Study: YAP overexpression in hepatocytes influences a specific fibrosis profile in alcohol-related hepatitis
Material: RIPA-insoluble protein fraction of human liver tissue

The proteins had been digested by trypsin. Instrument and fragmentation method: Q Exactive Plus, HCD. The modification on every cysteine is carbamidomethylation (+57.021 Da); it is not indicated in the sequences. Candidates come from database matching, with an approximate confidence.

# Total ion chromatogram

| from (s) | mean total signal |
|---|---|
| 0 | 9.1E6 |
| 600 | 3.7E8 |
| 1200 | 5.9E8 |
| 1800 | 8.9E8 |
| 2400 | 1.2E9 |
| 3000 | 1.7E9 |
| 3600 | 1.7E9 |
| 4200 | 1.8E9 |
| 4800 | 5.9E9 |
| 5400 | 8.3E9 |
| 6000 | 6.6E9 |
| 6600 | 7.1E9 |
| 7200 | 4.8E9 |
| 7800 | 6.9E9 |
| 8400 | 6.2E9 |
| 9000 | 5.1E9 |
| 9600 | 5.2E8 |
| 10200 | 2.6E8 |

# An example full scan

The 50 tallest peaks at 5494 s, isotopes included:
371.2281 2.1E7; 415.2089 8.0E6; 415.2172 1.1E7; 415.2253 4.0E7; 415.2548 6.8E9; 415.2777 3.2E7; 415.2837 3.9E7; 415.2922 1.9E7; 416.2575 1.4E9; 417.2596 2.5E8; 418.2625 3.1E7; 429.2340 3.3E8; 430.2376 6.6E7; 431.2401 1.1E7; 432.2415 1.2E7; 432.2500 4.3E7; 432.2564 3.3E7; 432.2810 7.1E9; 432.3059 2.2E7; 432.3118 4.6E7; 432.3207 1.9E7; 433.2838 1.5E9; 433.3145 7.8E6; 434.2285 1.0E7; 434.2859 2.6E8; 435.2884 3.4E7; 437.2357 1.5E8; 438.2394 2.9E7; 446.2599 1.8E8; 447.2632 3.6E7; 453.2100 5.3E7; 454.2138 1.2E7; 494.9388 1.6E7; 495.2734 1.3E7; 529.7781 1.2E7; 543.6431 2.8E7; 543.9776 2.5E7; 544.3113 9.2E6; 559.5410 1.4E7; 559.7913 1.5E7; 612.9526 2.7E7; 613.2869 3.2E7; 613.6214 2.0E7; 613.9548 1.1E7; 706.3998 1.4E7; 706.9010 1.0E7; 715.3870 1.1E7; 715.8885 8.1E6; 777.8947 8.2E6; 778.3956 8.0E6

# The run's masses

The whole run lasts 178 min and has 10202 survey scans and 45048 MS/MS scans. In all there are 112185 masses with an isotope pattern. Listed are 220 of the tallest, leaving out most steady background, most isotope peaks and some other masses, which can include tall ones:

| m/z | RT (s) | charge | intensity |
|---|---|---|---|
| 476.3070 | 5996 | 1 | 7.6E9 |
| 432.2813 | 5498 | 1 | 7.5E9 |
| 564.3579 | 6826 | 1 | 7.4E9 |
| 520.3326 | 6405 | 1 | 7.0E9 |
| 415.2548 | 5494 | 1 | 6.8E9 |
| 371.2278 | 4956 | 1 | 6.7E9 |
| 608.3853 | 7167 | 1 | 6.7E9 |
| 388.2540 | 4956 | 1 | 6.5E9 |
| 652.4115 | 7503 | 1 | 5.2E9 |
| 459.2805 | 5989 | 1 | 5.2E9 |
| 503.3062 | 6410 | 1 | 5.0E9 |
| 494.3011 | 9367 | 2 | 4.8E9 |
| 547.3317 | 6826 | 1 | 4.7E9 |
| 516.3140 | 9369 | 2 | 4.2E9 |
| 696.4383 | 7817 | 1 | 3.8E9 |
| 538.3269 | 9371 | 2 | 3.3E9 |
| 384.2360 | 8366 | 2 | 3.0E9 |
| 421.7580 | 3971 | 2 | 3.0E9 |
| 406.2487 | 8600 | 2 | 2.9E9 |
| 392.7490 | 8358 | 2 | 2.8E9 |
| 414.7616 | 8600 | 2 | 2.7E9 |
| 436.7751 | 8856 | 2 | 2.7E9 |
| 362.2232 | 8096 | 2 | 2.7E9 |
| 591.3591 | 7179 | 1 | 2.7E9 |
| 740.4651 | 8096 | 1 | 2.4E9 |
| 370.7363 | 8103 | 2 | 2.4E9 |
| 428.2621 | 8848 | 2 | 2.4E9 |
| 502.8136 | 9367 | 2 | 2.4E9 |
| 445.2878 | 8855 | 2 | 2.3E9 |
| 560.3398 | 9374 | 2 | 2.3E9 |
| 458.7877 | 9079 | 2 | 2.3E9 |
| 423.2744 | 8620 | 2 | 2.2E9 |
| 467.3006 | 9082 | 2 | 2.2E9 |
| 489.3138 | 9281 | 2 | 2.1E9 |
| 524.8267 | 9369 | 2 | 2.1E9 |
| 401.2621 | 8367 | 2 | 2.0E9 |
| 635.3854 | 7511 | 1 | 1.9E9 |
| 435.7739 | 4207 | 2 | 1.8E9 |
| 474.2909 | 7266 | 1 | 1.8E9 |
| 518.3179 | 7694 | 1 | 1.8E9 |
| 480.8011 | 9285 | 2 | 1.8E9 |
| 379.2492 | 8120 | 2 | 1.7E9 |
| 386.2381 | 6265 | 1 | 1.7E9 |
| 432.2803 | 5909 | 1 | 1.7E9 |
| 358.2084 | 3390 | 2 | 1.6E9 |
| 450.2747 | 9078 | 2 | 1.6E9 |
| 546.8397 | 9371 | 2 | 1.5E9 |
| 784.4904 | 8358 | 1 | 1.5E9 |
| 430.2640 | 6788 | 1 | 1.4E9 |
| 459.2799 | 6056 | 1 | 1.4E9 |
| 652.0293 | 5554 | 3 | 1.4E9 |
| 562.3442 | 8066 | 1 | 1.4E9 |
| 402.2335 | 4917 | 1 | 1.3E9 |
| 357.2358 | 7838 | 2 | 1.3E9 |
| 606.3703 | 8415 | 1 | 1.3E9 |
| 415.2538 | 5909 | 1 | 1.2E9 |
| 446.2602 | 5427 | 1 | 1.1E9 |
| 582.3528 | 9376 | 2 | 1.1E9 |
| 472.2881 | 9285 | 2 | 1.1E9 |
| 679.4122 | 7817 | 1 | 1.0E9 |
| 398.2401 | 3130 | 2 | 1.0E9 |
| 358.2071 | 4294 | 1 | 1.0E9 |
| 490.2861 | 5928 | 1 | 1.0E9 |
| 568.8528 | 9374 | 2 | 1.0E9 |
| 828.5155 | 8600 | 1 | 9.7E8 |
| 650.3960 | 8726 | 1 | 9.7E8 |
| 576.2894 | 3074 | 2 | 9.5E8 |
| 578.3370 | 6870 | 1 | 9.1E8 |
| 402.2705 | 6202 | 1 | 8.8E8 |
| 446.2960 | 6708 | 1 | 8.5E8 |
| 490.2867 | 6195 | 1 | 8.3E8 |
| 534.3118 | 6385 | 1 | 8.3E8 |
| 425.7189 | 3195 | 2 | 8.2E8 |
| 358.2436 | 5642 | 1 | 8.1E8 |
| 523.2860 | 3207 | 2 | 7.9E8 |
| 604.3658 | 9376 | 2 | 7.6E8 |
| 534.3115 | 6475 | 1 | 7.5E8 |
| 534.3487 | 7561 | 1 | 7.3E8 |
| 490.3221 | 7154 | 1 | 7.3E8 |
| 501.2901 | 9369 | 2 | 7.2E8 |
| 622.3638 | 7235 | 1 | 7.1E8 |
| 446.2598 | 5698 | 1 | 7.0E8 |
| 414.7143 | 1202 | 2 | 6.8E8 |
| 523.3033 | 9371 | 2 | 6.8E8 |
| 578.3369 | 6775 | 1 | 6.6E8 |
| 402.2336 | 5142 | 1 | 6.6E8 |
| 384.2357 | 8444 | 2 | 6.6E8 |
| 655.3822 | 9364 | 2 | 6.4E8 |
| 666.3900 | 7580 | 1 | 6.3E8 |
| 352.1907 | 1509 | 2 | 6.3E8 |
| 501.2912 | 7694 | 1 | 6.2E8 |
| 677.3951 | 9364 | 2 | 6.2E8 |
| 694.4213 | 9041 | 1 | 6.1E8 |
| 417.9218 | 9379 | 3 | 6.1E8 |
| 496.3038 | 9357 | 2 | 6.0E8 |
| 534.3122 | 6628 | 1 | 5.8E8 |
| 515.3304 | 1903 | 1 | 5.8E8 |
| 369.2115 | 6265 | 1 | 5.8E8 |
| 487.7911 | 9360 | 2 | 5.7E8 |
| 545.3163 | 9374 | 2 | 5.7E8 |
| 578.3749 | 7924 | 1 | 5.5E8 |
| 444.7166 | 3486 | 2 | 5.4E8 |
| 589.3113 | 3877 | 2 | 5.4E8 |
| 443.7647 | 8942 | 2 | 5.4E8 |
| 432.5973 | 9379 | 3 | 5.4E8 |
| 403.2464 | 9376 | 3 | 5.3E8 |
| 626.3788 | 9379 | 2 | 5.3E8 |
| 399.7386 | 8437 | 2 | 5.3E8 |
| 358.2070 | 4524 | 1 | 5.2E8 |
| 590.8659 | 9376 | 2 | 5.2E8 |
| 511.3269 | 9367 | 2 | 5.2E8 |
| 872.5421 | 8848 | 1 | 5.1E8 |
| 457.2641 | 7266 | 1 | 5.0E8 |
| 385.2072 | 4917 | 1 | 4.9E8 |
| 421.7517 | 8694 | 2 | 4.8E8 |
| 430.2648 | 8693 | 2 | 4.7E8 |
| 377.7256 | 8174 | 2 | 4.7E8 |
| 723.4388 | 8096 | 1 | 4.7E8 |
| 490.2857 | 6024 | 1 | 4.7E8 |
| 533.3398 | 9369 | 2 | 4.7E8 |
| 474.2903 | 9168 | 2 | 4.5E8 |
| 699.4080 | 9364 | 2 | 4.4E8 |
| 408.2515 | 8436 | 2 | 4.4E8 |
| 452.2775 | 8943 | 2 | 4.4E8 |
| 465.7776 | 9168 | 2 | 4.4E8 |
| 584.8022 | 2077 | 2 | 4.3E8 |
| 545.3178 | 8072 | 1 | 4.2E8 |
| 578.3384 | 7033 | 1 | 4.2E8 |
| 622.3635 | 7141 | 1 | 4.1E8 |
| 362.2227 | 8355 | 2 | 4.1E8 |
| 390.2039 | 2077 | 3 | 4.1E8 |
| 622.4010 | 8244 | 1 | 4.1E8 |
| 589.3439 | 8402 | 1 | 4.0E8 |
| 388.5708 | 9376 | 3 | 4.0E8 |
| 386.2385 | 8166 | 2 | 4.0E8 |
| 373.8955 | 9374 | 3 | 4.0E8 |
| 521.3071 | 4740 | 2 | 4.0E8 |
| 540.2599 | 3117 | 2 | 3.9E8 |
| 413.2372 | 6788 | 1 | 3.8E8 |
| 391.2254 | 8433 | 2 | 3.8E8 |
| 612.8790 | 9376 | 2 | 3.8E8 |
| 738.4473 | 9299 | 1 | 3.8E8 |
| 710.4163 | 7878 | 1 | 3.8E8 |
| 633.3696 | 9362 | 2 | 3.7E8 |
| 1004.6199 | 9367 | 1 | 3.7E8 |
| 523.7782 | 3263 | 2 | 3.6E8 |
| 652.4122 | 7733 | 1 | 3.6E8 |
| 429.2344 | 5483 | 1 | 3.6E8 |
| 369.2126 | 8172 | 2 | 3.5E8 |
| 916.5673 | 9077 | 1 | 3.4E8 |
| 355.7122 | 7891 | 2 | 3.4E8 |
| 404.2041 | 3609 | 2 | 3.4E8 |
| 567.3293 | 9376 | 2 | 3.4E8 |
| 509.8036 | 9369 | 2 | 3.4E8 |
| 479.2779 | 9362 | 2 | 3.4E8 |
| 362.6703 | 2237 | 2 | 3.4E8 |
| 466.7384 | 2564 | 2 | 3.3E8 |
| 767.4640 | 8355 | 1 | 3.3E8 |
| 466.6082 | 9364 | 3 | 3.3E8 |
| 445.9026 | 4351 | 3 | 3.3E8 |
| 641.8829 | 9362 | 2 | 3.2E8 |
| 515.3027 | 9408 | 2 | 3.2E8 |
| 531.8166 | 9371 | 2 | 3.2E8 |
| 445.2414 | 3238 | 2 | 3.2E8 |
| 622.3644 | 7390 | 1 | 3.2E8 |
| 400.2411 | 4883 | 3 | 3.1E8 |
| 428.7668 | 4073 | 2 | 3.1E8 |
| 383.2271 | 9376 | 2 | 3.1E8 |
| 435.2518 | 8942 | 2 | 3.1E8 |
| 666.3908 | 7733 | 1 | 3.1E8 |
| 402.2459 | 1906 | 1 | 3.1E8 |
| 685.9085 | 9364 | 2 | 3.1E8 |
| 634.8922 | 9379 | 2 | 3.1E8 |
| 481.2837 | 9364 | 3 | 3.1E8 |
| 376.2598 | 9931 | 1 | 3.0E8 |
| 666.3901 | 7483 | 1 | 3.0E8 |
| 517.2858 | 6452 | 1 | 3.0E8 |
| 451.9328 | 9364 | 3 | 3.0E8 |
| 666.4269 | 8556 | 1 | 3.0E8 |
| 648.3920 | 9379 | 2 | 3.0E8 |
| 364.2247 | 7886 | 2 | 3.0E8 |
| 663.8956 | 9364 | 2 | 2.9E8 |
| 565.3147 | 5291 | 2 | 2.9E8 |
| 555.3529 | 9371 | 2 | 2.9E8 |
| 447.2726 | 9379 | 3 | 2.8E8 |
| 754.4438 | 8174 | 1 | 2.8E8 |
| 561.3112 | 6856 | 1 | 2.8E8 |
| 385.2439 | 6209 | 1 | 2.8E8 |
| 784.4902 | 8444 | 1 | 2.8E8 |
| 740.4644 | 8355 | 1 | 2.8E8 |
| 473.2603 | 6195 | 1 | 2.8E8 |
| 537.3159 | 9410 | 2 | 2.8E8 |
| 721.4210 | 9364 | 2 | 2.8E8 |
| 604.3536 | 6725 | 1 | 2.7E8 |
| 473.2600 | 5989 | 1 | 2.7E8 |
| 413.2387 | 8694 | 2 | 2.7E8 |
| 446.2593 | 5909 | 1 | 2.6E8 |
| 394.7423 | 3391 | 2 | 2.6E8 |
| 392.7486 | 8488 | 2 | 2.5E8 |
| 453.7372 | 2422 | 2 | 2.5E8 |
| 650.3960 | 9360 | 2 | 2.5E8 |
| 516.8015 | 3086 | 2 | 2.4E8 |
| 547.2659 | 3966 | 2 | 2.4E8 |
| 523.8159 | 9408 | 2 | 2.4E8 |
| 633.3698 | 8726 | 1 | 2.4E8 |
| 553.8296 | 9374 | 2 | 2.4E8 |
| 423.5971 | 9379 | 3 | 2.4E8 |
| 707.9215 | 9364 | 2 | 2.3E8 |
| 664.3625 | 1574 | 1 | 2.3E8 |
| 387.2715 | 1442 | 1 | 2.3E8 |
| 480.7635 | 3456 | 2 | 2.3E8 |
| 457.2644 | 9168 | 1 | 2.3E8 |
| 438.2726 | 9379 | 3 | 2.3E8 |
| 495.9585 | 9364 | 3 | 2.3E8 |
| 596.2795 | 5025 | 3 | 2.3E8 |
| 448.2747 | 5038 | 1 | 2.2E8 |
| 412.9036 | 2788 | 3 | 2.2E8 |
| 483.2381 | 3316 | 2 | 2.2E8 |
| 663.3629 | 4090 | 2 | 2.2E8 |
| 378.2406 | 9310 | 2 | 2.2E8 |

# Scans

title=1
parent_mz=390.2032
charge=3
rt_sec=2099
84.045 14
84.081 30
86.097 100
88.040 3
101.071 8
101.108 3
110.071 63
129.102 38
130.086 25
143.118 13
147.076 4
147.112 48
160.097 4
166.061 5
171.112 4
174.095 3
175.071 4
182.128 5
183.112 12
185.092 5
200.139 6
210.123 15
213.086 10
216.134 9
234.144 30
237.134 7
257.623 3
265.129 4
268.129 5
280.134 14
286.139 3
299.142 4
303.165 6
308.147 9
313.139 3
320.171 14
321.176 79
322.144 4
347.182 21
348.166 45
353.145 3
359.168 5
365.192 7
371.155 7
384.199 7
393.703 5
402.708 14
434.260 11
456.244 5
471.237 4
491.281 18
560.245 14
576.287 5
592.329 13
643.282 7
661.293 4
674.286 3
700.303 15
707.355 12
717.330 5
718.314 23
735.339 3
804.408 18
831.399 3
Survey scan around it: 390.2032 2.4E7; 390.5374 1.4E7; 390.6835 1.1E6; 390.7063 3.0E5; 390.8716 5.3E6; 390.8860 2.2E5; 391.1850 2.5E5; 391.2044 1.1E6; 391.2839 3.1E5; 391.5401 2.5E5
Explained peaks: 147.11 is y1, 234.14 is y2, 321.18 is y3, 434.26 is y4, 491.28 is y5, 592.33 is y6, 707.36 is y7, 804.41 is y8, 402.71 is y8++, 471.24 is y9++, 365.19 is b3, 735.34 is b7, 129.10 is y1-H2O, 130.09 is y1-NH3, 216.13 is y2-H2O, 303.17 is y3-H2O, 393.70 is y8-H2O++, 210.12 is b2-H2O, 347.18 is b3-H2O, 348.17 is b3-NH3, 174.10 is b3-H2O++, 560.25 is b5-NH3, 280.13 is b5-H2O++, 661.29 is b6-NH3, 717.33 is b7-H2O, 718.31 is b7-NH3, 359.17 is b7-H2O++, 831.40 is b8-NH3, 101.07 is a1, 200.14 is a2, 384.20 is precursor-H2O+++, 143.12 is internal GI-CO, 147.08 is internal SS-CO, 171.11 is internal GI, 175.07 is internal SS, 185.09 is internal PD-CO, 213.09 is internal PD, 237.13 is internal VH, 371.16 is internal PDTG, 84.05 is imm Q-NH3, 84.08 is imm K-NH3, 86.10 is imm L/I, 88.04 is imm D, 101.11 is imm K, 110.07 is imm H
Candidate sequences:
1) QVHPDTGISSK | 0.99
From: Histone H2B type 1-D (H2BC5, P58876) (or a close relative)

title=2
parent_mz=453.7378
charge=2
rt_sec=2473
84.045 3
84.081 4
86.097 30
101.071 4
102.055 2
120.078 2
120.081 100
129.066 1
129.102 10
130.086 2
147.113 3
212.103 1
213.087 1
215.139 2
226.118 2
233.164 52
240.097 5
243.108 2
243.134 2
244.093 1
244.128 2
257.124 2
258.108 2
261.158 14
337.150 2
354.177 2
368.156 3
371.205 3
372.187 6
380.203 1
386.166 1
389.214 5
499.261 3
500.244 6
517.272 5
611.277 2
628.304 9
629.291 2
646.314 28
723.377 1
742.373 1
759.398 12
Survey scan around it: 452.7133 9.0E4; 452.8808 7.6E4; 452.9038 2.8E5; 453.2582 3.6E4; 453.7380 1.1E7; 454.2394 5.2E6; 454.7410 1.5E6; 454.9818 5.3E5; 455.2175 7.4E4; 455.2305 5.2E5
Explained peaks: 147.11 is y1, 389.21 is y3, 517.27 is y4, 759.40 is y6, 380.20 is y6++, 261.16 is b2, 646.31 is b5, 129.10 is y1-H2O, 130.09 is y1-NH3, 244.13 is y2-NH3, 371.21 is y3-H2O, 499.26 is y4-H2O, 742.37 is y6-NH3, 372.19 is b3-H2O, 500.24 is b4-H2O, 628.30 is b5-H2O, 629.29 is b5-NH3, 233.16 is a2, 215.14 is internal LE-CO, 240.10 is internal EQ-H2O, 243.11 is internal QN, 243.13 is internal LE, 257.12 is internal QQ, 258.11 is internal EQ, 368.16 is internal EQQ-H2O, 386.17 is internal EQQ, 84.05 is imm E-H2O, 84.08 is imm K-NH3, 86.10 is imm L/I, 101.07 is imm Q, 102.06 is imm E, 120.08 is imm F
Candidate sequences:
1) FLEQQNK | 0.95
2) FLQEQNK | 0.05
From: Vimentin (VIM, P08670) (or a close relative)

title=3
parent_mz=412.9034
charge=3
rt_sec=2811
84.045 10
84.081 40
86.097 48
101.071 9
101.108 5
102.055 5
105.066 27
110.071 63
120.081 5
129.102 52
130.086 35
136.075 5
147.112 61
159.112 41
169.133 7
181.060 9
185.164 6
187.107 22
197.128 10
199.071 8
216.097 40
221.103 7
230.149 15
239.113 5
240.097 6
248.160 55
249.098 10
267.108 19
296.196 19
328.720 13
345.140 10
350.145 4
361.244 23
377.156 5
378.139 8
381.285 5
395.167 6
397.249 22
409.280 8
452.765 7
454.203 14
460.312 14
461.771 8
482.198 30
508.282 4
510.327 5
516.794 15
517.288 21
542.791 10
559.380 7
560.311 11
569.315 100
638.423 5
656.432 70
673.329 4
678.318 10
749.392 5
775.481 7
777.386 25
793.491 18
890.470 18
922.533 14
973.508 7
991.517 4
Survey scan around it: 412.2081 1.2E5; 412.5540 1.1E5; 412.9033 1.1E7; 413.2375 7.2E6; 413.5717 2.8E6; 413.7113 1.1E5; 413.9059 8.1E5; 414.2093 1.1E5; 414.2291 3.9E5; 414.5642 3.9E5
Explained peaks: 147.11 is y1, 248.16 is y2, 361.24 is y3, 460.31 is y4, 559.38 is y5, 656.43 is y6, 328.72 is y6++, 793.49 is y7, 397.25 is y7++, 922.53 is y8, 461.77 is y8++, 569.32 is y10++, 187.11 is b2, 678.32 is b6, 777.39 is b7, 129.10 is y1-H2O, 130.09 is y1-NH3, 230.15 is y2-H2O, 638.42 is y6-H2O, 775.48 is y7-H2O, 452.77 is y8-H2O++, 516.79 is y9-H2O++, 517.29 is y9-NH3++, 560.31 is y10-H2O++, 159.11 is a2, 749.39 is a7, 169.13 is internal PV-CO, 197.13 is internal PV, 216.10 is internal SQ, 239.11 is internal EH-CO, 249.10 is internal EH-H2O, 267.11 is internal EH, 296.20 is internal PVV, 345.14 is internal SQE, 377.16 is internal QEH-H2O, 395.17 is internal QEH, 409.28 is internal PVVL, 482.20 is internal SQEH, 510.33 is internal PVVLT, 84.05 is imm E-H2O, 84.08 is imm K-NH3, 86.10 is imm L/I, 101.07 is imm Q, 101.11 is imm K, 102.06 is imm E, 110.07 is imm H
Candidate sequences:
1) VSQEHPVVLTK | 0.99
From: Carbamoyl-phosphate synthase [ammonia], mitochondrial (CPS1, P31327)

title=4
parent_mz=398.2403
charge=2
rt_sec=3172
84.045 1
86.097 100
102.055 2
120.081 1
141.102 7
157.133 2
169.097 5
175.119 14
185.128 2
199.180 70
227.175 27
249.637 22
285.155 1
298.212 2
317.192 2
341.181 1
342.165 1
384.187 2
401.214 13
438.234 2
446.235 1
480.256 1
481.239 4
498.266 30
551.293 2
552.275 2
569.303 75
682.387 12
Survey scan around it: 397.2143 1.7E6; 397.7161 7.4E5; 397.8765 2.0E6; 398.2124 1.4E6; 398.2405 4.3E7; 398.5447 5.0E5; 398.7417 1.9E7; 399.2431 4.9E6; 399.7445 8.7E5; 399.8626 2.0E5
Explained peaks: 175.12 is y1, 401.21 is y3, 498.27 is y4, 249.64 is y4++, 569.30 is y5, 285.16 is y5++, 682.39 is y6, 227.18 is b2, 298.21 is b3, 384.19 is y3-NH3, 480.26 is y4-H2O, 481.24 is y4-NH3, 551.29 is y5-H2O, 552.28 is y5-NH3, 199.18 is a2, 141.10 is internal AP-CO, 157.13 is internal IA-CO, 169.10 is internal AP, 185.13 is internal IA, 84.05 is imm E-H2O, 86.10 is imm L/I, 102.06 is imm E
Candidate sequences:
1) IIAPPER | 0.99
From: Actin, cytoplasmic 1 (ACTB, P60709) (or a close relative)

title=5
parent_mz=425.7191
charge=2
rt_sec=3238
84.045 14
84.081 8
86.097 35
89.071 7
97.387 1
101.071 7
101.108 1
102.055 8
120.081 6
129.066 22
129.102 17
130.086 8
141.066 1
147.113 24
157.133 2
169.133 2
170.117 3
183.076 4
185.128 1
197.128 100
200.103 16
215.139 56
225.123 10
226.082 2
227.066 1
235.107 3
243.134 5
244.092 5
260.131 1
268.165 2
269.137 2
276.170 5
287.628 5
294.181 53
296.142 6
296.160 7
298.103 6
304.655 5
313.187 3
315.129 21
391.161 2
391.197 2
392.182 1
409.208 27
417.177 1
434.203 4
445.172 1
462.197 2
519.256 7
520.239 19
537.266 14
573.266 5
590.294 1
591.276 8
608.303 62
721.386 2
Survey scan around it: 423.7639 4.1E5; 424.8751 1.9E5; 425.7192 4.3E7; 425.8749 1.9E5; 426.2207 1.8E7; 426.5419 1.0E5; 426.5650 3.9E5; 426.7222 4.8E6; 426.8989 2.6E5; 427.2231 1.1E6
Explained peaks: 147.11 is y1, 294.18 is y2, 409.21 is y3, 537.27 is y4, 269.14 is y4++, 608.30 is y5, 304.66 is y5++, 721.39 is y6, 243.13 is b2, 129.10 is y1-H2O, 130.09 is y1-NH3, 276.17 is y2-H2O, 391.20 is y3-H2O, 392.18 is y3-NH3, 519.26 is y4-H2O, 520.24 is y4-NH3, 260.13 is y4-H2O++, 590.29 is y5-H2O, 591.28 is y5-NH3, 296.14 is y5-NH3++, 225.12 is b2-H2O, 296.16 is b3-H2O, 102.06 is a1, 215.14 is a2, 157.13 is internal IA-CO, 185.13 is internal IA, 200.10 is internal AQ, 244.09 is internal QD, 313.19 is internal IAQ, 315.13 is internal AQD, 391.16 is internal QDF, 462.20 is internal AQDF, 84.05 is imm E-H2O, 84.08 is imm K-NH3, 86.10 is imm L/I, 101.07 is imm Q, 101.11 is imm K, 120.08 is imm F
Candidate sequences:
1) EIAQDFK | 0.99
From: Histone H3.3 (H3-3A, P84243) (or a close relative)

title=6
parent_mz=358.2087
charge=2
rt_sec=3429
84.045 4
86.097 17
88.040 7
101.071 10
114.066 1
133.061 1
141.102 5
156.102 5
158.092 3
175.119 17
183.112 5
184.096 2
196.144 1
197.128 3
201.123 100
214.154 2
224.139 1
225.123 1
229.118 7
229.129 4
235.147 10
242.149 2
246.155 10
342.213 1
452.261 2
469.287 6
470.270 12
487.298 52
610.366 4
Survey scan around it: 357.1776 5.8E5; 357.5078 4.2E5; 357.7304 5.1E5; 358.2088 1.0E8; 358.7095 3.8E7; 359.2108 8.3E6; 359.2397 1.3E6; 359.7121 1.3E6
Explained peaks: 175.12 is y1, 246.16 is y2, 487.30 is y5, 229.12 is b2, 158.09 is y1-NH3, 229.13 is y2-NH3, 342.21 is y3-NH3, 88.04 is a1, 201.12 is a2, 242.15 is internal IGA, 86.10 is imm L/I
Candidate sequences:
1) DIGAIAR | 0.40
2) DLGALAR | 0.40
3) anything else | 0.20
From: C-X-C chemokine receptor type 3 (CXCR3, P49682) (or a close relative), if the peptide is right

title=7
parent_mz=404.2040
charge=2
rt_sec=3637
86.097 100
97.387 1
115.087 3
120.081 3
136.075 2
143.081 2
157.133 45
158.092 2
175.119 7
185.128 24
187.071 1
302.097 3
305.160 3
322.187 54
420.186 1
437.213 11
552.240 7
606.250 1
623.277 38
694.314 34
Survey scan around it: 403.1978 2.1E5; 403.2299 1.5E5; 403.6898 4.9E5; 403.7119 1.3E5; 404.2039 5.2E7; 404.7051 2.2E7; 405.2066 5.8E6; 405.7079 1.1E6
Explained peaks: 175.12 is y1, 322.19 is y2, 437.21 is y3, 552.24 is y4, 623.28 is y5, 694.31 is y6, 185.13 is b2, 158.09 is y1-NH3, 305.16 is y2-NH3, 420.19 is y3-NH3, 606.25 is y5-NH3, 157.13 is a2, 115.09 is internal AA-CO, 143.08 is internal AA, 187.07 is internal AD, 302.10 is internal ADD, 86.10 is imm L/I, 120.08 is imm F
Candidate sequences:
1) LAADDFR | 0.99
From: Keratin, type I cytoskeletal 18 (KRT18, P05783) (or a close relative)

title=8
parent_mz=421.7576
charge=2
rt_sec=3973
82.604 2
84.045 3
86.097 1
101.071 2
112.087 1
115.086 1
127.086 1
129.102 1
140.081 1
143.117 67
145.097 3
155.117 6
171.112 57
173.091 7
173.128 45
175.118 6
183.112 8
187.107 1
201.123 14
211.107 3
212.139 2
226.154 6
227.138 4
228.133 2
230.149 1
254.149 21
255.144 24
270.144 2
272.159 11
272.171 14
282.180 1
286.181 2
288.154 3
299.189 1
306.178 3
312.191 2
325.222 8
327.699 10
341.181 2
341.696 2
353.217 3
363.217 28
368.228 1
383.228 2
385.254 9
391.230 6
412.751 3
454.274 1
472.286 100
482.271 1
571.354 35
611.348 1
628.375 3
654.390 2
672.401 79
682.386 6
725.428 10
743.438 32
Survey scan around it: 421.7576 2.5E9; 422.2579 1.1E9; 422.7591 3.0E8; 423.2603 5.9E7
Explained peaks: 175.12 is y1, 272.17 is y2, 385.25 is y3, 472.29 is y4, 286.18 is y5++, 672.40 is y6, 743.44 is y7, 171.11 is b2, 272.16 is b3, 255.14 is y2-NH3, 368.23 is y3-NH3, 454.27 is y4-H2O, 228.13 is y4-NH3++, 654.39 is y6-H2O, 327.70 is y6-H2O++, 725.43 is y7-H2O, 363.22 is y7-H2O++, 254.15 is b3-H2O, 353.22 is b4-H2O, 143.12 is a2, 412.75 is precursor-H2O++, 145.10 is internal AT-CO, 173.09 is internal AT, 173.13 is internal TV-CO, 183.11 is internal TV-H2O, 187.11 is internal VS, 201.12 is internal TV, 270.14 is internal TVS-H2O, 288.15 is internal TVS, 86.10 is imm L/I, 112.09 is imm R-NH3
Candidate sequences:
1) VATVSLPR | 0.99
From: Trypsin (P00761, Sus scrofa), a common contaminant

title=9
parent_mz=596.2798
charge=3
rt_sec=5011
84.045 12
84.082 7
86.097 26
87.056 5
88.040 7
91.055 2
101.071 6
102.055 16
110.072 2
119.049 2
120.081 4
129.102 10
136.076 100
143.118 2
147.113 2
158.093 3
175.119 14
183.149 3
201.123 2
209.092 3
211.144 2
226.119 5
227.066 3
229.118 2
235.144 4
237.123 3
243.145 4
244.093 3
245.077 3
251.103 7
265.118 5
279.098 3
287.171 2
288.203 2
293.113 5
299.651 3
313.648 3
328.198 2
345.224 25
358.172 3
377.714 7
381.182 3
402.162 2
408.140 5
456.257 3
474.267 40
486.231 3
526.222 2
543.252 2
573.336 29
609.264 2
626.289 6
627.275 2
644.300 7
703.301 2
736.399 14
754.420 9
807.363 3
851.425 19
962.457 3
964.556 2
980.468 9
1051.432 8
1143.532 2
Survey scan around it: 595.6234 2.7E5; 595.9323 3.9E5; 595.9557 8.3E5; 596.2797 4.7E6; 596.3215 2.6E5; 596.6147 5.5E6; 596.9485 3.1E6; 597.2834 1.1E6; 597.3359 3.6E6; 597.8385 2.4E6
Explained peaks: 175.12 is y1, 288.20 is y2, 345.22 is y3, 474.27 is y4, 573.34 is y5, 287.17 is y5++, 736.40 is y6, 851.43 is y7, 980.47 is y8, 1143.53 is y9, 243.15 is b2, 358.17 is b3, 486.23 is b4, 543.25 is b5, 644.30 is b6, 807.36 is b7, 1051.43 is b9, 526.22 is b9++, 158.09 is y1-NH3, 328.20 is y3-NH3, 456.26 is y4-H2O, 962.46 is y8-H2O, 226.12 is b2-NH3, 626.29 is b6-H2O, 627.28 is b6-NH3, 313.65 is b6-H2O++, 87.06 is a1, 201.12 is internal VE-CO, 227.07 is internal ED-H2O, 229.12 is internal VE, 237.12 is internal TY-CO, 244.09 is internal DQ, 245.08 is internal ED, 251.10 is internal DY-CO, 265.12 is internal TY, 279.10 is internal DY, 293.11 is internal YE, 402.16 is internal DQGT, 408.14 is internal YED, 84.05 is imm E-H2O, 84.08 is imm K-NH3, 86.10 is imm L/I, 88.04 is imm D, 101.07 is imm Q, 102.06 is imm E, 136.08 is imm Y
Candidate sequences:
1) NKDQGTYEDYVEGLR | 0.99
From: Myosin light polypeptide 6 (MYL6, P60660)

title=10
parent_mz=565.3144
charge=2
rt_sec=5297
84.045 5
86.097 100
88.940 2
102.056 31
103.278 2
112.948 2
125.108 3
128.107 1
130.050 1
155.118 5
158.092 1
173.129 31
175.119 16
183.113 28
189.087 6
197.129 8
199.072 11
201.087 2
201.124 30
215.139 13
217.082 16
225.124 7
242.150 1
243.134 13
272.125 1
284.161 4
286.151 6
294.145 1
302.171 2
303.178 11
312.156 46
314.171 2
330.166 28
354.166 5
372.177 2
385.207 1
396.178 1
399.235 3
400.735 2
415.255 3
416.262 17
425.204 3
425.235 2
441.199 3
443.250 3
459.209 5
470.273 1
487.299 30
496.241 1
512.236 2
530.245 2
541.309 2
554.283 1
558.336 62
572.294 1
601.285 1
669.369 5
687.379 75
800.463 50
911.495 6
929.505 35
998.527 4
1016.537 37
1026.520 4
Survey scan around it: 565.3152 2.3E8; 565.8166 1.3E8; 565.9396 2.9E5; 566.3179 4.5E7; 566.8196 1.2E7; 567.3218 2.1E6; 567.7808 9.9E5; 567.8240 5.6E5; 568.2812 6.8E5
Explained peaks: 175.12 is y1, 303.18 is y2, 416.26 is y3, 487.30 is y4, 558.34 is y5, 687.38 is y6, 800.46 is y7, 400.74 is y7++, 929.51 is y8, 1016.54 is y9, 201.12 is b2, 330.17 is b3, 443.25 is b4, 572.29 is b5, 158.09 is y1-NH3, 286.15 is y2-NH3, 399.24 is y3-NH3, 470.27 is y4-NH3, 541.31 is y5-NH3, 669.37 is y6-H2O, 911.50 is y8-H2O, 998.53 is y9-H2O, 183.11 is b2-H2O, 312.16 is b3-H2O, 425.24 is b4-H2O, 554.28 is b5-H2O, 173.13 is a2, 302.17 is a3, 415.26 is a4, 189.09 is internal SE-CO, 199.07 is internal SE-H2O, 201.09 is internal EA, 215.14 is internal EL-CO, 217.08 is internal SE, 225.12 is internal EL-H2O, 242.15 is internal LQ, 243.13 is internal EL, 272.13 is internal EAA, 314.17 is internal LEA, 354.17 is internal ELE-H2O, 372.18 is internal ELE, 385.21 is internal LEAA, 459.21 is internal SELE, 84.05 is imm E-H2O, 86.10 is imm L/I, 102.06 is imm E
Candidate sequences:
1) LSELEAALQR | 0.99
From: Keratin, type II cytoskeletal 8 (KRT8, P05787) (or a close relative)

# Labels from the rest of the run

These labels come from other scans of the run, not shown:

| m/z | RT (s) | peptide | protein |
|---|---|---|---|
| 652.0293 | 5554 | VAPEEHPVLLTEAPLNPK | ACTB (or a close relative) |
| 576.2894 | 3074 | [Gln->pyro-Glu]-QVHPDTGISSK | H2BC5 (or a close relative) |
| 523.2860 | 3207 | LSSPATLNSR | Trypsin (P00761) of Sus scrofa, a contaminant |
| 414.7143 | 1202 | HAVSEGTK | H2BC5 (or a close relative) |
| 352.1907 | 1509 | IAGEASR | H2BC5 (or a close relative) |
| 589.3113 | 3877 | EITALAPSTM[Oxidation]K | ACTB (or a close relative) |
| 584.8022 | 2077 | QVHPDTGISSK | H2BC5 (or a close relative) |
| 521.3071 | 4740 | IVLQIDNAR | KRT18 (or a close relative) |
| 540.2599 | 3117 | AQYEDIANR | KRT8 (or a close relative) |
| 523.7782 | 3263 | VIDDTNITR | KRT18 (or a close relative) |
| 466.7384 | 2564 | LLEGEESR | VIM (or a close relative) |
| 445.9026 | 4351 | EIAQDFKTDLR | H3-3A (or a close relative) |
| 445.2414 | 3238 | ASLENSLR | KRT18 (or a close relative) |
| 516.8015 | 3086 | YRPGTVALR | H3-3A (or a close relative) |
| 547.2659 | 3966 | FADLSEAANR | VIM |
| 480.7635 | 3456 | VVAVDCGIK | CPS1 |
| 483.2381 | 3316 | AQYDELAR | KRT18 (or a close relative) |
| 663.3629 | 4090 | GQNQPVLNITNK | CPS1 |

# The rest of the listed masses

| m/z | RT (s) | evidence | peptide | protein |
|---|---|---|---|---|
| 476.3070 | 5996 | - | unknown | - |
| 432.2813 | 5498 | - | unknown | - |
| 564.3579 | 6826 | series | probably an ethoxylated polymer, one of a series with steps of C2H4O | - |
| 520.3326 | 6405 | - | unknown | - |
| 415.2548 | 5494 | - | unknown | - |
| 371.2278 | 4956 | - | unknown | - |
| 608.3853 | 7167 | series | probably an ethoxylated polymer, one of a series with steps of C2H4O | - |
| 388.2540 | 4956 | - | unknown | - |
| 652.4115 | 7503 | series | probably an ethoxylated polymer, one of a series with steps of C2H4O | - |
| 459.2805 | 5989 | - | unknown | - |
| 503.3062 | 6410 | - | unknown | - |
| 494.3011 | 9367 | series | probably an ethoxylated polymer, one of a series with steps of C2H4O | - |
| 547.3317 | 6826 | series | probably an ethoxylated polymer, one of a series with steps of C2H4O | - |
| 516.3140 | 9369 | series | probably an ethoxylated polymer, one of a series with steps of C2H4O | - |
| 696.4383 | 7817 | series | probably an ethoxylated polymer, one of a series with steps of C2H4O | - |
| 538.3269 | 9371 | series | probably an ethoxylated polymer, one of a series with steps of C2H4O | - |
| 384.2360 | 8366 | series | probably an ethoxylated polymer, one of a series with steps of C2H4O | - |
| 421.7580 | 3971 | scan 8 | VATVSLPR | Trypsin (P00761) of Sus scrofa, a contaminant |
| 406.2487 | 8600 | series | probably an ethoxylated polymer, one of a series with steps of C2H4O | - |
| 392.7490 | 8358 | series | probably an ethoxylated polymer, one of a series with steps of C2H4O | - |
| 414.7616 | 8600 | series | probably an ethoxylated polymer, one of a series with steps of C2H4O | - |
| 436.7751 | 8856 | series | probably an ethoxylated polymer, one of a series with steps of C2H4O | - |
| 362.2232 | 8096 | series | probably an ethoxylated polymer, one of a series with steps of C2H4O | - |
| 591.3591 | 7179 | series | probably an ethoxylated polymer, one of a series with steps of C2H4O | - |
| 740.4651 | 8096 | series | probably an ethoxylated polymer, one of a series with steps of C2H4O | - |
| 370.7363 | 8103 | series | probably an ethoxylated polymer, one of a series with steps of C2H4O | - |
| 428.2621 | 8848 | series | probably an ethoxylated polymer, one of a series with steps of C2H4O | - |
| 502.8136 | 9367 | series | probably an ethoxylated polymer, one of a series with steps of C2H4O | - |
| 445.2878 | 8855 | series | probably an ethoxylated polymer, one of a series with steps of C2H4O | - |
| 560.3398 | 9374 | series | probably an ethoxylated polymer, one of a series with steps of C2H4O | - |
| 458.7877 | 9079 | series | probably an ethoxylated polymer, one of a series with steps of C2H4O | - |
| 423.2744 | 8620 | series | probably an ethoxylated polymer, one of a series with steps of C2H4O | - |
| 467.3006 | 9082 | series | probably an ethoxylated polymer, one of a series with steps of C2H4O | - |
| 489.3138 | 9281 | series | probably an ethoxylated polymer, one of a series with steps of C2H4O | - |
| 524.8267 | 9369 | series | probably an ethoxylated polymer, one of a series with steps of C2H4O | - |
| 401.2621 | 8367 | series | probably an ethoxylated polymer, one of a series with steps of C2H4O | - |
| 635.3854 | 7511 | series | probably an ethoxylated polymer, one of a series with steps of C2H4O | - |
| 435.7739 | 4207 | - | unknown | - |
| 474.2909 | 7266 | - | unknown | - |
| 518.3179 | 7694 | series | probably an ethoxylated polymer, one of a series with steps of C2H4O | - |
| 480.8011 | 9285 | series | probably an ethoxylated polymer, one of a series with steps of C2H4O | - |
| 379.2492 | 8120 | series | probably an ethoxylated polymer, one of a series with steps of C2H4O | - |
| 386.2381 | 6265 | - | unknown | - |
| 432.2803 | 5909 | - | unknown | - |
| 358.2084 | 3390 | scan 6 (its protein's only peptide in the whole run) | DIGAIAR (only a guess) | CXCR3 (or a close relative), if the peptide is right (rests on one peptide) |
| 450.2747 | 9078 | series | probably an ethoxylated polymer, one of a series with steps of C2H4O | - |
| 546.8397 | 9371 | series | probably an ethoxylated polymer, one of a series with steps of C2H4O | - |
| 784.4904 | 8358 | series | probably an ethoxylated polymer, one of a series with steps of C2H4O | - |
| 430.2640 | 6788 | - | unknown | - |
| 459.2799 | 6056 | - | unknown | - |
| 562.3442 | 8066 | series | probably an ethoxylated polymer, one of a series with steps of C2H4O | - |
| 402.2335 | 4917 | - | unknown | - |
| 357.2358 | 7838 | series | probably an ethoxylated polymer, one of a series with steps of C2H4O | - |
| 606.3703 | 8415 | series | probably an ethoxylated polymer, one of a series with steps of C2H4O | - |
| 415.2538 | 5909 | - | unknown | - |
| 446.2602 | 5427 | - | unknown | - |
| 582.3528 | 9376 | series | probably an ethoxylated polymer, one of a series with steps of C2H4O | - |
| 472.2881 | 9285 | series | probably an ethoxylated polymer, one of a series with steps of C2H4O | - |
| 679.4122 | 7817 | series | probably an ethoxylated polymer, one of a series with steps of C2H4O | - |
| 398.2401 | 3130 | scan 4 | IIAPPER | ACTB (or a close relative) |
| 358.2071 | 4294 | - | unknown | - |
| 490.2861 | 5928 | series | probably an ethoxylated polymer, one of a series with steps of C2H4O | - |
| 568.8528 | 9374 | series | probably an ethoxylated polymer, one of a series with steps of C2H4O | - |
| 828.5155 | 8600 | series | probably an ethoxylated polymer, one of a series with steps of C2H4O | - |
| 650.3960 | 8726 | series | probably an ethoxylated polymer, one of a series with steps of C2H4O | - |
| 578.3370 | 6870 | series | probably an ethoxylated polymer, one of a series with steps of C2H4O | - |
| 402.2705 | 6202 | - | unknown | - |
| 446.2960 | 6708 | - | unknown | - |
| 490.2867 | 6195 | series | probably an ethoxylated polymer, one of a series with steps of C2H4O | - |
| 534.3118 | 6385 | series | probably an ethoxylated polymer, one of a series with steps of C2H4O | - |
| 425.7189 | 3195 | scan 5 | EIAQDFK | H3-3A (or a close relative) |
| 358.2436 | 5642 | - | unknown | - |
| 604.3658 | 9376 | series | probably an ethoxylated polymer, one of a series with steps of C2H4O | - |
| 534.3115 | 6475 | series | probably an ethoxylated polymer, one of a series with steps of C2H4O | - |
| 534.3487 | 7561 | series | probably an ethoxylated polymer, one of a series with steps of C2H4O | - |
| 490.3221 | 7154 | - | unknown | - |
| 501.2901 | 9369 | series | probably an ethoxylated polymer, one of a series with steps of C2H4O | - |
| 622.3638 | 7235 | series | probably an ethoxylated polymer, one of a series with steps of C2H4O | - |
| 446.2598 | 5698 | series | probably an ethoxylated polymer, one of a series with steps of C2H4O | - |
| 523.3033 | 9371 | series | probably an ethoxylated polymer, one of a series with steps of C2H4O | - |
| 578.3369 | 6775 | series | probably an ethoxylated polymer, one of a series with steps of C2H4O | - |
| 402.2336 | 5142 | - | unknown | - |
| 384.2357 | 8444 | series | probably an ethoxylated polymer, one of a series with steps of C2H4O | - |
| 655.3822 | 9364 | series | probably an ethoxylated polymer, one of a series with steps of C2H4O | - |
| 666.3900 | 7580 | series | probably an ethoxylated polymer, one of a series with steps of C2H4O | - |
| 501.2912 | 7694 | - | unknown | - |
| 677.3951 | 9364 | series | probably an ethoxylated polymer, one of a series with steps of C2H4O | - |
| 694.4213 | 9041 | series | probably an ethoxylated polymer, one of a series with steps of C2H4O | - |
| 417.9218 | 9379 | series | probably an ethoxylated polymer, one of a series with steps of C2H4O | - |
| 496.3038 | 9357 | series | probably an ethoxylated polymer, one of a series with steps of C2H4O | - |
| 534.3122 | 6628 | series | probably an ethoxylated polymer, one of a series with steps of C2H4O | - |
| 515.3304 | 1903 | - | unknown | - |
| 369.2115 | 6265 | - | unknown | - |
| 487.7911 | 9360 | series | probably an ethoxylated polymer, one of a series with steps of C2H4O | - |
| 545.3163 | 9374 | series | probably an ethoxylated polymer, one of a series with steps of C2H4O | - |
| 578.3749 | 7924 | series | probably an ethoxylated polymer, one of a series with steps of C2H4O | - |
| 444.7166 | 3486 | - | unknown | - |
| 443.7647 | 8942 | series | probably an ethoxylated polymer, one of a series with steps of C2H4O | - |
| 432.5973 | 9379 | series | probably an ethoxylated polymer, one of a series with steps of C2H4O | - |
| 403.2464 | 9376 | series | probably an ethoxylated polymer, one of a series with steps of C2H4O | - |
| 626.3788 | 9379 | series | probably an ethoxylated polymer, one of a series with steps of C2H4O | - |
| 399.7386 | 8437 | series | probably an ethoxylated polymer, one of a series with steps of C2H4O | - |
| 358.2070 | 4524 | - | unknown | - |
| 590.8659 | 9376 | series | probably an ethoxylated polymer, one of a series with steps of C2H4O | - |
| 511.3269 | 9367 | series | probably an ethoxylated polymer, one of a series with steps of C2H4O | - |
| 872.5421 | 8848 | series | probably an ethoxylated polymer, one of a series with steps of C2H4O | - |
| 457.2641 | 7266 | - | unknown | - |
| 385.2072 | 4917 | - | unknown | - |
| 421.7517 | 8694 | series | probably an ethoxylated polymer, one of a series with steps of C2H4O | - |
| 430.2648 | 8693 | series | probably an ethoxylated polymer, one of a series with steps of C2H4O | - |
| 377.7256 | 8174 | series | probably an ethoxylated polymer, one of a series with steps of C2H4O | - |
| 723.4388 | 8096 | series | probably an ethoxylated polymer, one of a series with steps of C2H4O | - |
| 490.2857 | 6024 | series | probably an ethoxylated polymer, one of a series with steps of C2H4O | - |
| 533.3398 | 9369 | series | probably an ethoxylated polymer, one of a series with steps of C2H4O | - |
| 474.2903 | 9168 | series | probably an ethoxylated polymer, one of a series with steps of C2H4O | - |
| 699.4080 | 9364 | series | probably an ethoxylated polymer, one of a series with steps of C2H4O | - |
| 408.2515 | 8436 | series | probably an ethoxylated polymer, one of a series with steps of C2H4O | - |
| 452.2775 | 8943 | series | probably an ethoxylated polymer, one of a series with steps of C2H4O | - |
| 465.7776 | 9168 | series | probably an ethoxylated polymer, one of a series with steps of C2H4O | - |
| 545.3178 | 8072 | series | probably an ethoxylated polymer, one of a series with steps of C2H4O | - |
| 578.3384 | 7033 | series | probably an ethoxylated polymer, one of a series with steps of C2H4O | - |
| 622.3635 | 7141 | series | probably an ethoxylated polymer, one of a series with steps of C2H4O | - |
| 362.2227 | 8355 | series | probably an ethoxylated polymer, one of a series with steps of C2H4O | - |
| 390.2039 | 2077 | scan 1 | QVHPDTGISSK | H2BC5 (or a close relative) |
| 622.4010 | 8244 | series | probably an ethoxylated polymer, one of a series with steps of C2H4O | - |
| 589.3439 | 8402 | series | probably an ethoxylated polymer, one of a series with steps of C2H4O | - |
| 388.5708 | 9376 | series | probably an ethoxylated polymer, one of a series with steps of C2H4O | - |
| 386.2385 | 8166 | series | probably an ethoxylated polymer, one of a series with steps of C2H4O | - |
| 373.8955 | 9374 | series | probably an ethoxylated polymer, one of a series with steps of C2H4O | - |
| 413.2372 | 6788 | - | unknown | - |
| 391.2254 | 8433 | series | probably an ethoxylated polymer, one of a series with steps of C2H4O | - |
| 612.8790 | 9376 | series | probably an ethoxylated polymer, one of a series with steps of C2H4O | - |
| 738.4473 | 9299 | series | probably an ethoxylated polymer, one of a series with steps of C2H4O | - |
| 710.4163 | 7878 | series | probably an ethoxylated polymer, one of a series with steps of C2H4O | - |
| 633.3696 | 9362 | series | probably an ethoxylated polymer, one of a series with steps of C2H4O | - |
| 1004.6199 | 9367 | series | probably an ethoxylated polymer, one of a series with steps of C2H4O | - |
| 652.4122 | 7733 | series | probably an ethoxylated polymer, one of a series with steps of C2H4O | - |
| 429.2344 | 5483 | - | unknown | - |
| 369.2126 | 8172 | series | probably an ethoxylated polymer, one of a series with steps of C2H4O | - |
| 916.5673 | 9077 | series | probably an ethoxylated polymer, one of a series with steps of C2H4O | - |
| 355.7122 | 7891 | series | probably an ethoxylated polymer, one of a series with steps of C2H4O | - |
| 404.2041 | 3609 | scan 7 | LAADDFR | KRT18 (or a close relative) |
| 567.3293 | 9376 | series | probably an ethoxylated polymer, one of a series with steps of C2H4O | - |
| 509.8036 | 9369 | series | probably an ethoxylated polymer, one of a series with steps of C2H4O | - |
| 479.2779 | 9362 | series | probably an ethoxylated polymer, one of a series with steps of C2H4O | - |
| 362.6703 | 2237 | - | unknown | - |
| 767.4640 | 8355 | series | probably an ethoxylated polymer, one of a series with steps of C2H4O | - |
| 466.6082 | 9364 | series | probably an ethoxylated polymer, one of a series with steps of C2H4O | - |
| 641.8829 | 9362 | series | probably an ethoxylated polymer, one of a series with steps of C2H4O | - |
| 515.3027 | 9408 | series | probably an ethoxylated polymer, one of a series with steps of C2H4O | - |
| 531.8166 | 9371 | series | probably an ethoxylated polymer, one of a series with steps of C2H4O | - |
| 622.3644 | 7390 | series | probably an ethoxylated polymer, one of a series with steps of C2H4O | - |
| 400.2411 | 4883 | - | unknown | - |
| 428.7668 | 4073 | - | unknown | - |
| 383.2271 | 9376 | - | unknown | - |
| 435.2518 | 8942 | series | probably an ethoxylated polymer, one of a series with steps of C2H4O | - |
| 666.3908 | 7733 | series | probably an ethoxylated polymer, one of a series with steps of C2H4O | - |
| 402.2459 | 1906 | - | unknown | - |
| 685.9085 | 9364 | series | probably an ethoxylated polymer, one of a series with steps of C2H4O | - |
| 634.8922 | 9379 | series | probably an ethoxylated polymer, one of a series with steps of C2H4O | - |
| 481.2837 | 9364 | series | probably an ethoxylated polymer, one of a series with steps of C2H4O | - |
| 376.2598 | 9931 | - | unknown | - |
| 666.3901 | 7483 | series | probably an ethoxylated polymer, one of a series with steps of C2H4O | - |
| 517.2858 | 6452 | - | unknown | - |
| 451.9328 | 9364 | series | probably an ethoxylated polymer, one of a series with steps of C2H4O | - |
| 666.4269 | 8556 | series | probably an ethoxylated polymer, one of a series with steps of C2H4O | - |
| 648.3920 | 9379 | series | probably an ethoxylated polymer, one of a series with steps of C2H4O | - |
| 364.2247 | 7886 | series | probably an ethoxylated polymer, one of a series with steps of C2H4O | - |
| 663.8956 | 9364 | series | probably an ethoxylated polymer, one of a series with steps of C2H4O | - |
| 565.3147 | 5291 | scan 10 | LSELEAALQR | KRT8 (or a close relative) |
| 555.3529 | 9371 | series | probably an ethoxylated polymer, one of a series with steps of C2H4O | - |
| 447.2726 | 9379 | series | probably an ethoxylated polymer, one of a series with steps of C2H4O | - |
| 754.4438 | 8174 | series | probably an ethoxylated polymer, one of a series with steps of C2H4O | - |
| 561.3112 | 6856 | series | probably an ethoxylated polymer, one of a series with steps of C2H4O | - |
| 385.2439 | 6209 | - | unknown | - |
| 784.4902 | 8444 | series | probably an ethoxylated polymer, one of a series with steps of C2H4O | - |
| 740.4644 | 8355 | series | probably an ethoxylated polymer, one of a series with steps of C2H4O | - |
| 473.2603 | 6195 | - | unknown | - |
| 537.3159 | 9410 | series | probably an ethoxylated polymer, one of a series with steps of C2H4O | - |
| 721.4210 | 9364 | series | probably an ethoxylated polymer, one of a series with steps of C2H4O | - |
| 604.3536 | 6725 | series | probably an ethoxylated polymer, one of a series with steps of C2H4O | - |
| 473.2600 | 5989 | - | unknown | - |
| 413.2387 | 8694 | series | probably an ethoxylated polymer, one of a series with steps of C2H4O | - |
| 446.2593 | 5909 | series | probably an ethoxylated polymer, one of a series with steps of C2H4O | - |
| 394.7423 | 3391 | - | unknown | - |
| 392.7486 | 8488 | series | probably an ethoxylated polymer, one of a series with steps of C2H4O | - |
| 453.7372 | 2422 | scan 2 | FLEQQNK | VIM (or a close relative) |
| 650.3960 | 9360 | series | probably an ethoxylated polymer, one of a series with steps of C2H4O | - |
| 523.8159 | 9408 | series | probably an ethoxylated polymer, one of a series with steps of C2H4O | - |
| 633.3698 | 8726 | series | probably an ethoxylated polymer, one of a series with steps of C2H4O | - |
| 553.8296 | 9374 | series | probably an ethoxylated polymer, one of a series with steps of C2H4O | - |
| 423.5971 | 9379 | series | probably an ethoxylated polymer, one of a series with steps of C2H4O | - |
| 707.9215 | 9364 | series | probably an ethoxylated polymer, one of a series with steps of C2H4O | - |
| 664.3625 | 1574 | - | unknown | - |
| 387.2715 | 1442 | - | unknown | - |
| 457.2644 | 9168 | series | probably an ethoxylated polymer, one of a series with steps of C2H4O | - |
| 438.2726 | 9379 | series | probably an ethoxylated polymer, one of a series with steps of C2H4O | - |
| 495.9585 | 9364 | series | probably an ethoxylated polymer, one of a series with steps of C2H4O | - |
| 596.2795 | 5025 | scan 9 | NKDQGTYEDYVEGLR | MYL6 |
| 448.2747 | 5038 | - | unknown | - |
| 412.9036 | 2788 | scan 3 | VSQEHPVVLTK | CPS1 |
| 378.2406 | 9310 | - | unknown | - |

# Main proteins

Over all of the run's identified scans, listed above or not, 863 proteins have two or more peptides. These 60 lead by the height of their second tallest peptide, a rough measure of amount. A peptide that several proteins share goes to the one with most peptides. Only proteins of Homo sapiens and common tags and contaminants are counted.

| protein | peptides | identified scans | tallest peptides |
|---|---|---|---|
| Actin, cytoplasmic 1 (ACTB, P60709) | 63 | 460 | 1.7E9 1.4E9 1.0E9 |
| Histone H2B type 1-D (H2BC5, P58876) | 23 | 109 | 1.3E9 1.1E9 9.5E8 |
| Trypsin (P00761, Sus scrofa), a common contaminant | 16 | 120 | 3.0E9 8.3E8 7.9E8 |
| Histone H3.3 (H3-3A, P84243) | 32 | 120 | 1.3E9 8.2E8 3.3E8 |
| Keratin, type I cytoskeletal 18 (KRT18, P05783) | 66 | 265 | 4.0E8 3.6E8 3.4E8 |
| Keratin, type II cytoskeletal 8 (KRT8, P05787) | 66 | 471 | 3.9E8 2.9E8 2.5E8 |
| Vimentin (VIM, P08670) | 82 | 400 | 3.3E8 2.5E8 2.4E8 |
| Myosin light polypeptide 6 (MYL6, P60660) | 20 | 101 | 4.2E8 2.3E8 1.7E8 |
| Carbamoyl-phosphate synthase [ammonia], mitochondrial (CPS1, P31327) | 132 | 684 | 2.3E8 2.2E8 2.2E8 |
| Histone H2A type 1-C (H2AC6, Q93077) (or a close relative) | 21 | 89 | 1.5E9 1.8E8 1.3E8 |
| Histone H4 (H4C1, P62805) | 18 | 85 | 3.3E8 1.5E8 5.5E7 |
| Myosin-9 (MYH9, P35579) | 257 | 1293 | 1.6E8 1.4E8 1.4E8 |
| Tropomyosin alpha-4 chain (TPM4, P67936) | 51 | 137 | 1.6E8 1.4E8 1.0E8 |
| Decorin (DCN, P07585) | 24 | 87 | 1.3E8 1.1E8 9.4E7 |
| Collagen alpha-1(I) chain (COL1A1, P02452) | 56 | 185 | 1.3E8 9.9E7 8.4E7 |
| Lumican (LUM, P51884) | 12 | 82 | 7.4E7 6.9E7 5.7E7 |
| Albumin (ALB, P02768) | 50 | 138 | 7.4E7 6.8E7 6.0E7 |
| Collagen alpha-2(I) chain (COL1A2, P08123) | 46 | 102 | 6.9E7 6.7E7 6.4E7 |
| Neutrophil defensin 3 (DEFA3, P59666) | 6 | 10 | 7.8E7 5.9E7 4.7E7 |
| Gelsolin (GSN, P06396) | 40 | 89 | 5.9E7 5.7E7 4.6E7 |
| Myosin-10 (MYH10, P35580) | 157 | 467 | 7.1E7 5.6E7 5.6E7 |
| Protein-glutamine gamma-glutamyltransferase 2 (TGM2, P21980) | 44 | 145 | 6.0E7 5.6E7 5.1E7 |
| Keratin, type II cytoskeletal 1 (KRT1, P04264), a common contaminant | 37 | 81 | 9.2E7 5.4E7 4.3E7 |
| All-trans-retinol dehydrogenase [NAD(+)] ADH1B (ADH1B, P00325) | 24 | 55 | 6.9E7 4.5E7 3.9E7 |
| Keratin, type I cytoskeletal 10 (KRT10, P13645), a common contaminant | 27 | 70 | 9.8E8 4.4E7 3.6E7 |
| All-trans-retinol dehydrogenase [NAD(+)] ADH4 (ADH4, P08319) | 19 | 43 | 4.2E7 4.1E7 3.0E7 |
| Collagen alpha-3(VI) chain (COL6A3, P12111) | 92 | 183 | 4.9E7 3.7E7 3.3E7 |
| Pyruvate carboxylase, mitochondrial (PC, P11498) | 65 | 155 | 4.9E7 3.7E7 3.7E7 |
| ATP synthase F(1) complex subunit alpha, mitochondrial (ATP5F1A, P25705) | 33 | 72 | 4.1E7 3.6E7 3.2E7 |
| Collagen alpha-1(III) chain (COL3A1, P02461) | 46 | 113 | 5.3E7 3.4E7 2.8E7 |
| Histone H1.0 (H1-0, P07305) | 8 | 16 | 4.8E7 3.4E7 6.6E6 |
| 3-ketoacyl-CoA thiolase, mitochondrial (ACAA2, P42765) | 22 | 44 | 4.3E7 3.3E7 1.8E7 |
| Keratin, type I cytoskeletal 9 (KRT9, P35527), a common contaminant | 27 | 53 | 3.3E7 3.1E7 2.4E7 |
| Hemoglobin subunit beta (HBB, P68871) | 5 | 18 | 4.3E7 3.1E7 5.9E6 |
| Actin, aortic smooth muscle (ACTA2, P62736) | 15 | 60 | 1.9E8 3.0E7 2.1E7 |
| Tropomyosin alpha-1 chain (TPM1, P09493) | 21 | 50 | 4.0E7 3.0E7 1.5E7 |
| Mimecan (OGN, P20774) | 9 | 13 | 3.0E7 3.0E7 1.6E7 |
| Elongation factor 1-alpha 1 (EEF1A1, P68104) (or a close relative) | 18 | 37 | 4.3E7 2.9E7 2.6E7 |
| Keratin, type II cytoskeletal 7 (KRT7, P08729) | 32 | 61 | 2.8E7 2.8E7 1.5E7 |
| Fatty acid-binding protein, liver (FABP1, P07148) | 10 | 32 | 4.1E7 2.8E7 2.8E7 |
| Collagen alpha-1(VI) chain (COL6A1, P12109) | 29 | 59 | 2.8E7 2.6E7 2.5E7 |
| Heat shock protein beta-1 (HSPB1, P04792) | 16 | 42 | 6.2E7 2.6E7 2.4E7 |
| Hemoglobin subunit alpha (HBA1, P69905) | 9 | 24 | 5.5E7 2.6E7 1.6E7 |
| Keratin, type I cytoskeletal 19 (KRT19, P08727) | 31 | 61 | 2.5E7 2.5E7 2.4E7 |
| Isoform 3 of Tropomyosin alpha-1 chain (TPM1, P09493-3) (or a close relative) | 7 | 12 | 5.6E7 2.5E7 6.8E6 |
| Biglycan (BGN, P21810) | 15 | 34 | 5.7E7 2.4E7 2.0E7 |
| Histone H1.4 (H1-4, P10412) | 18 | 28 | 2.4E7 2.4E7 1.4E7 |
| Tubulin beta chain (TUBB, P07437) | 5 | 27 | 3.4E7 2.4E7 2.2E7 |
| Basement membrane-specific heparan sulfate proteoglycan core protein (HSPG2, P98160) | 112 | 171 | 2.7E7 2.3E7 1.9E7 |
| Tubulointerstitial nephritis antigen-like (TINAGL1, Q9GZM7) | 12 | 43 | 2.5E7 2.3E7 1.7E7 |
| Alpha-actinin-4 (ACTN4, O43707) | 53 | 127 | 2.4E7 2.2E7 2.0E7 |
| Phosphoenolpyruvate carboxykinase [GTP], mitochondrial (PCK2, Q16822) | 31 | 54 | 2.2E7 2.2E7 2.0E7 |
| Tropomyosin beta chain (TPM2, P07951) | 24 | 40 | 2.6E7 2.1E7 1.8E7 |
| Guanidino acid hydrolase, mitochondrial (AGMAT, Q9BSE5) | 10 | 27 | 2.6E7 2.1E7 1.4E7 |
| Myosin-11 (MYH11, P35749) | 107 | 192 | 2.0E7 2.0E7 2.0E7 |
| Collagen alpha-2(VI) chain (COL6A2, P12110) | 24 | 37 | 4.8E7 2.0E7 1.7E7 |
| Tubulin beta-4B chain (TUBB4B, P68371) | 22 | 101 | 2.0E7 1.9E7 1.7E7 |
| Keratin, type II cytoskeletal 2 epidermal (KRT2, P35908), a common contaminant | 31 | 41 | 2.8E7 1.9E7 1.2E7 |
| Tubulin alpha-1A chain (TUBA1A, Q71U36) (or a close relative) | 24 | 54 | 3.2E7 1.8E7 1.5E7 |
| Immunoglobulin lambda constant 2 (IGLC2, P0DOY2) (or a close relative) | 4 | 9 | 2.5E7 1.8E7 4.6E6 |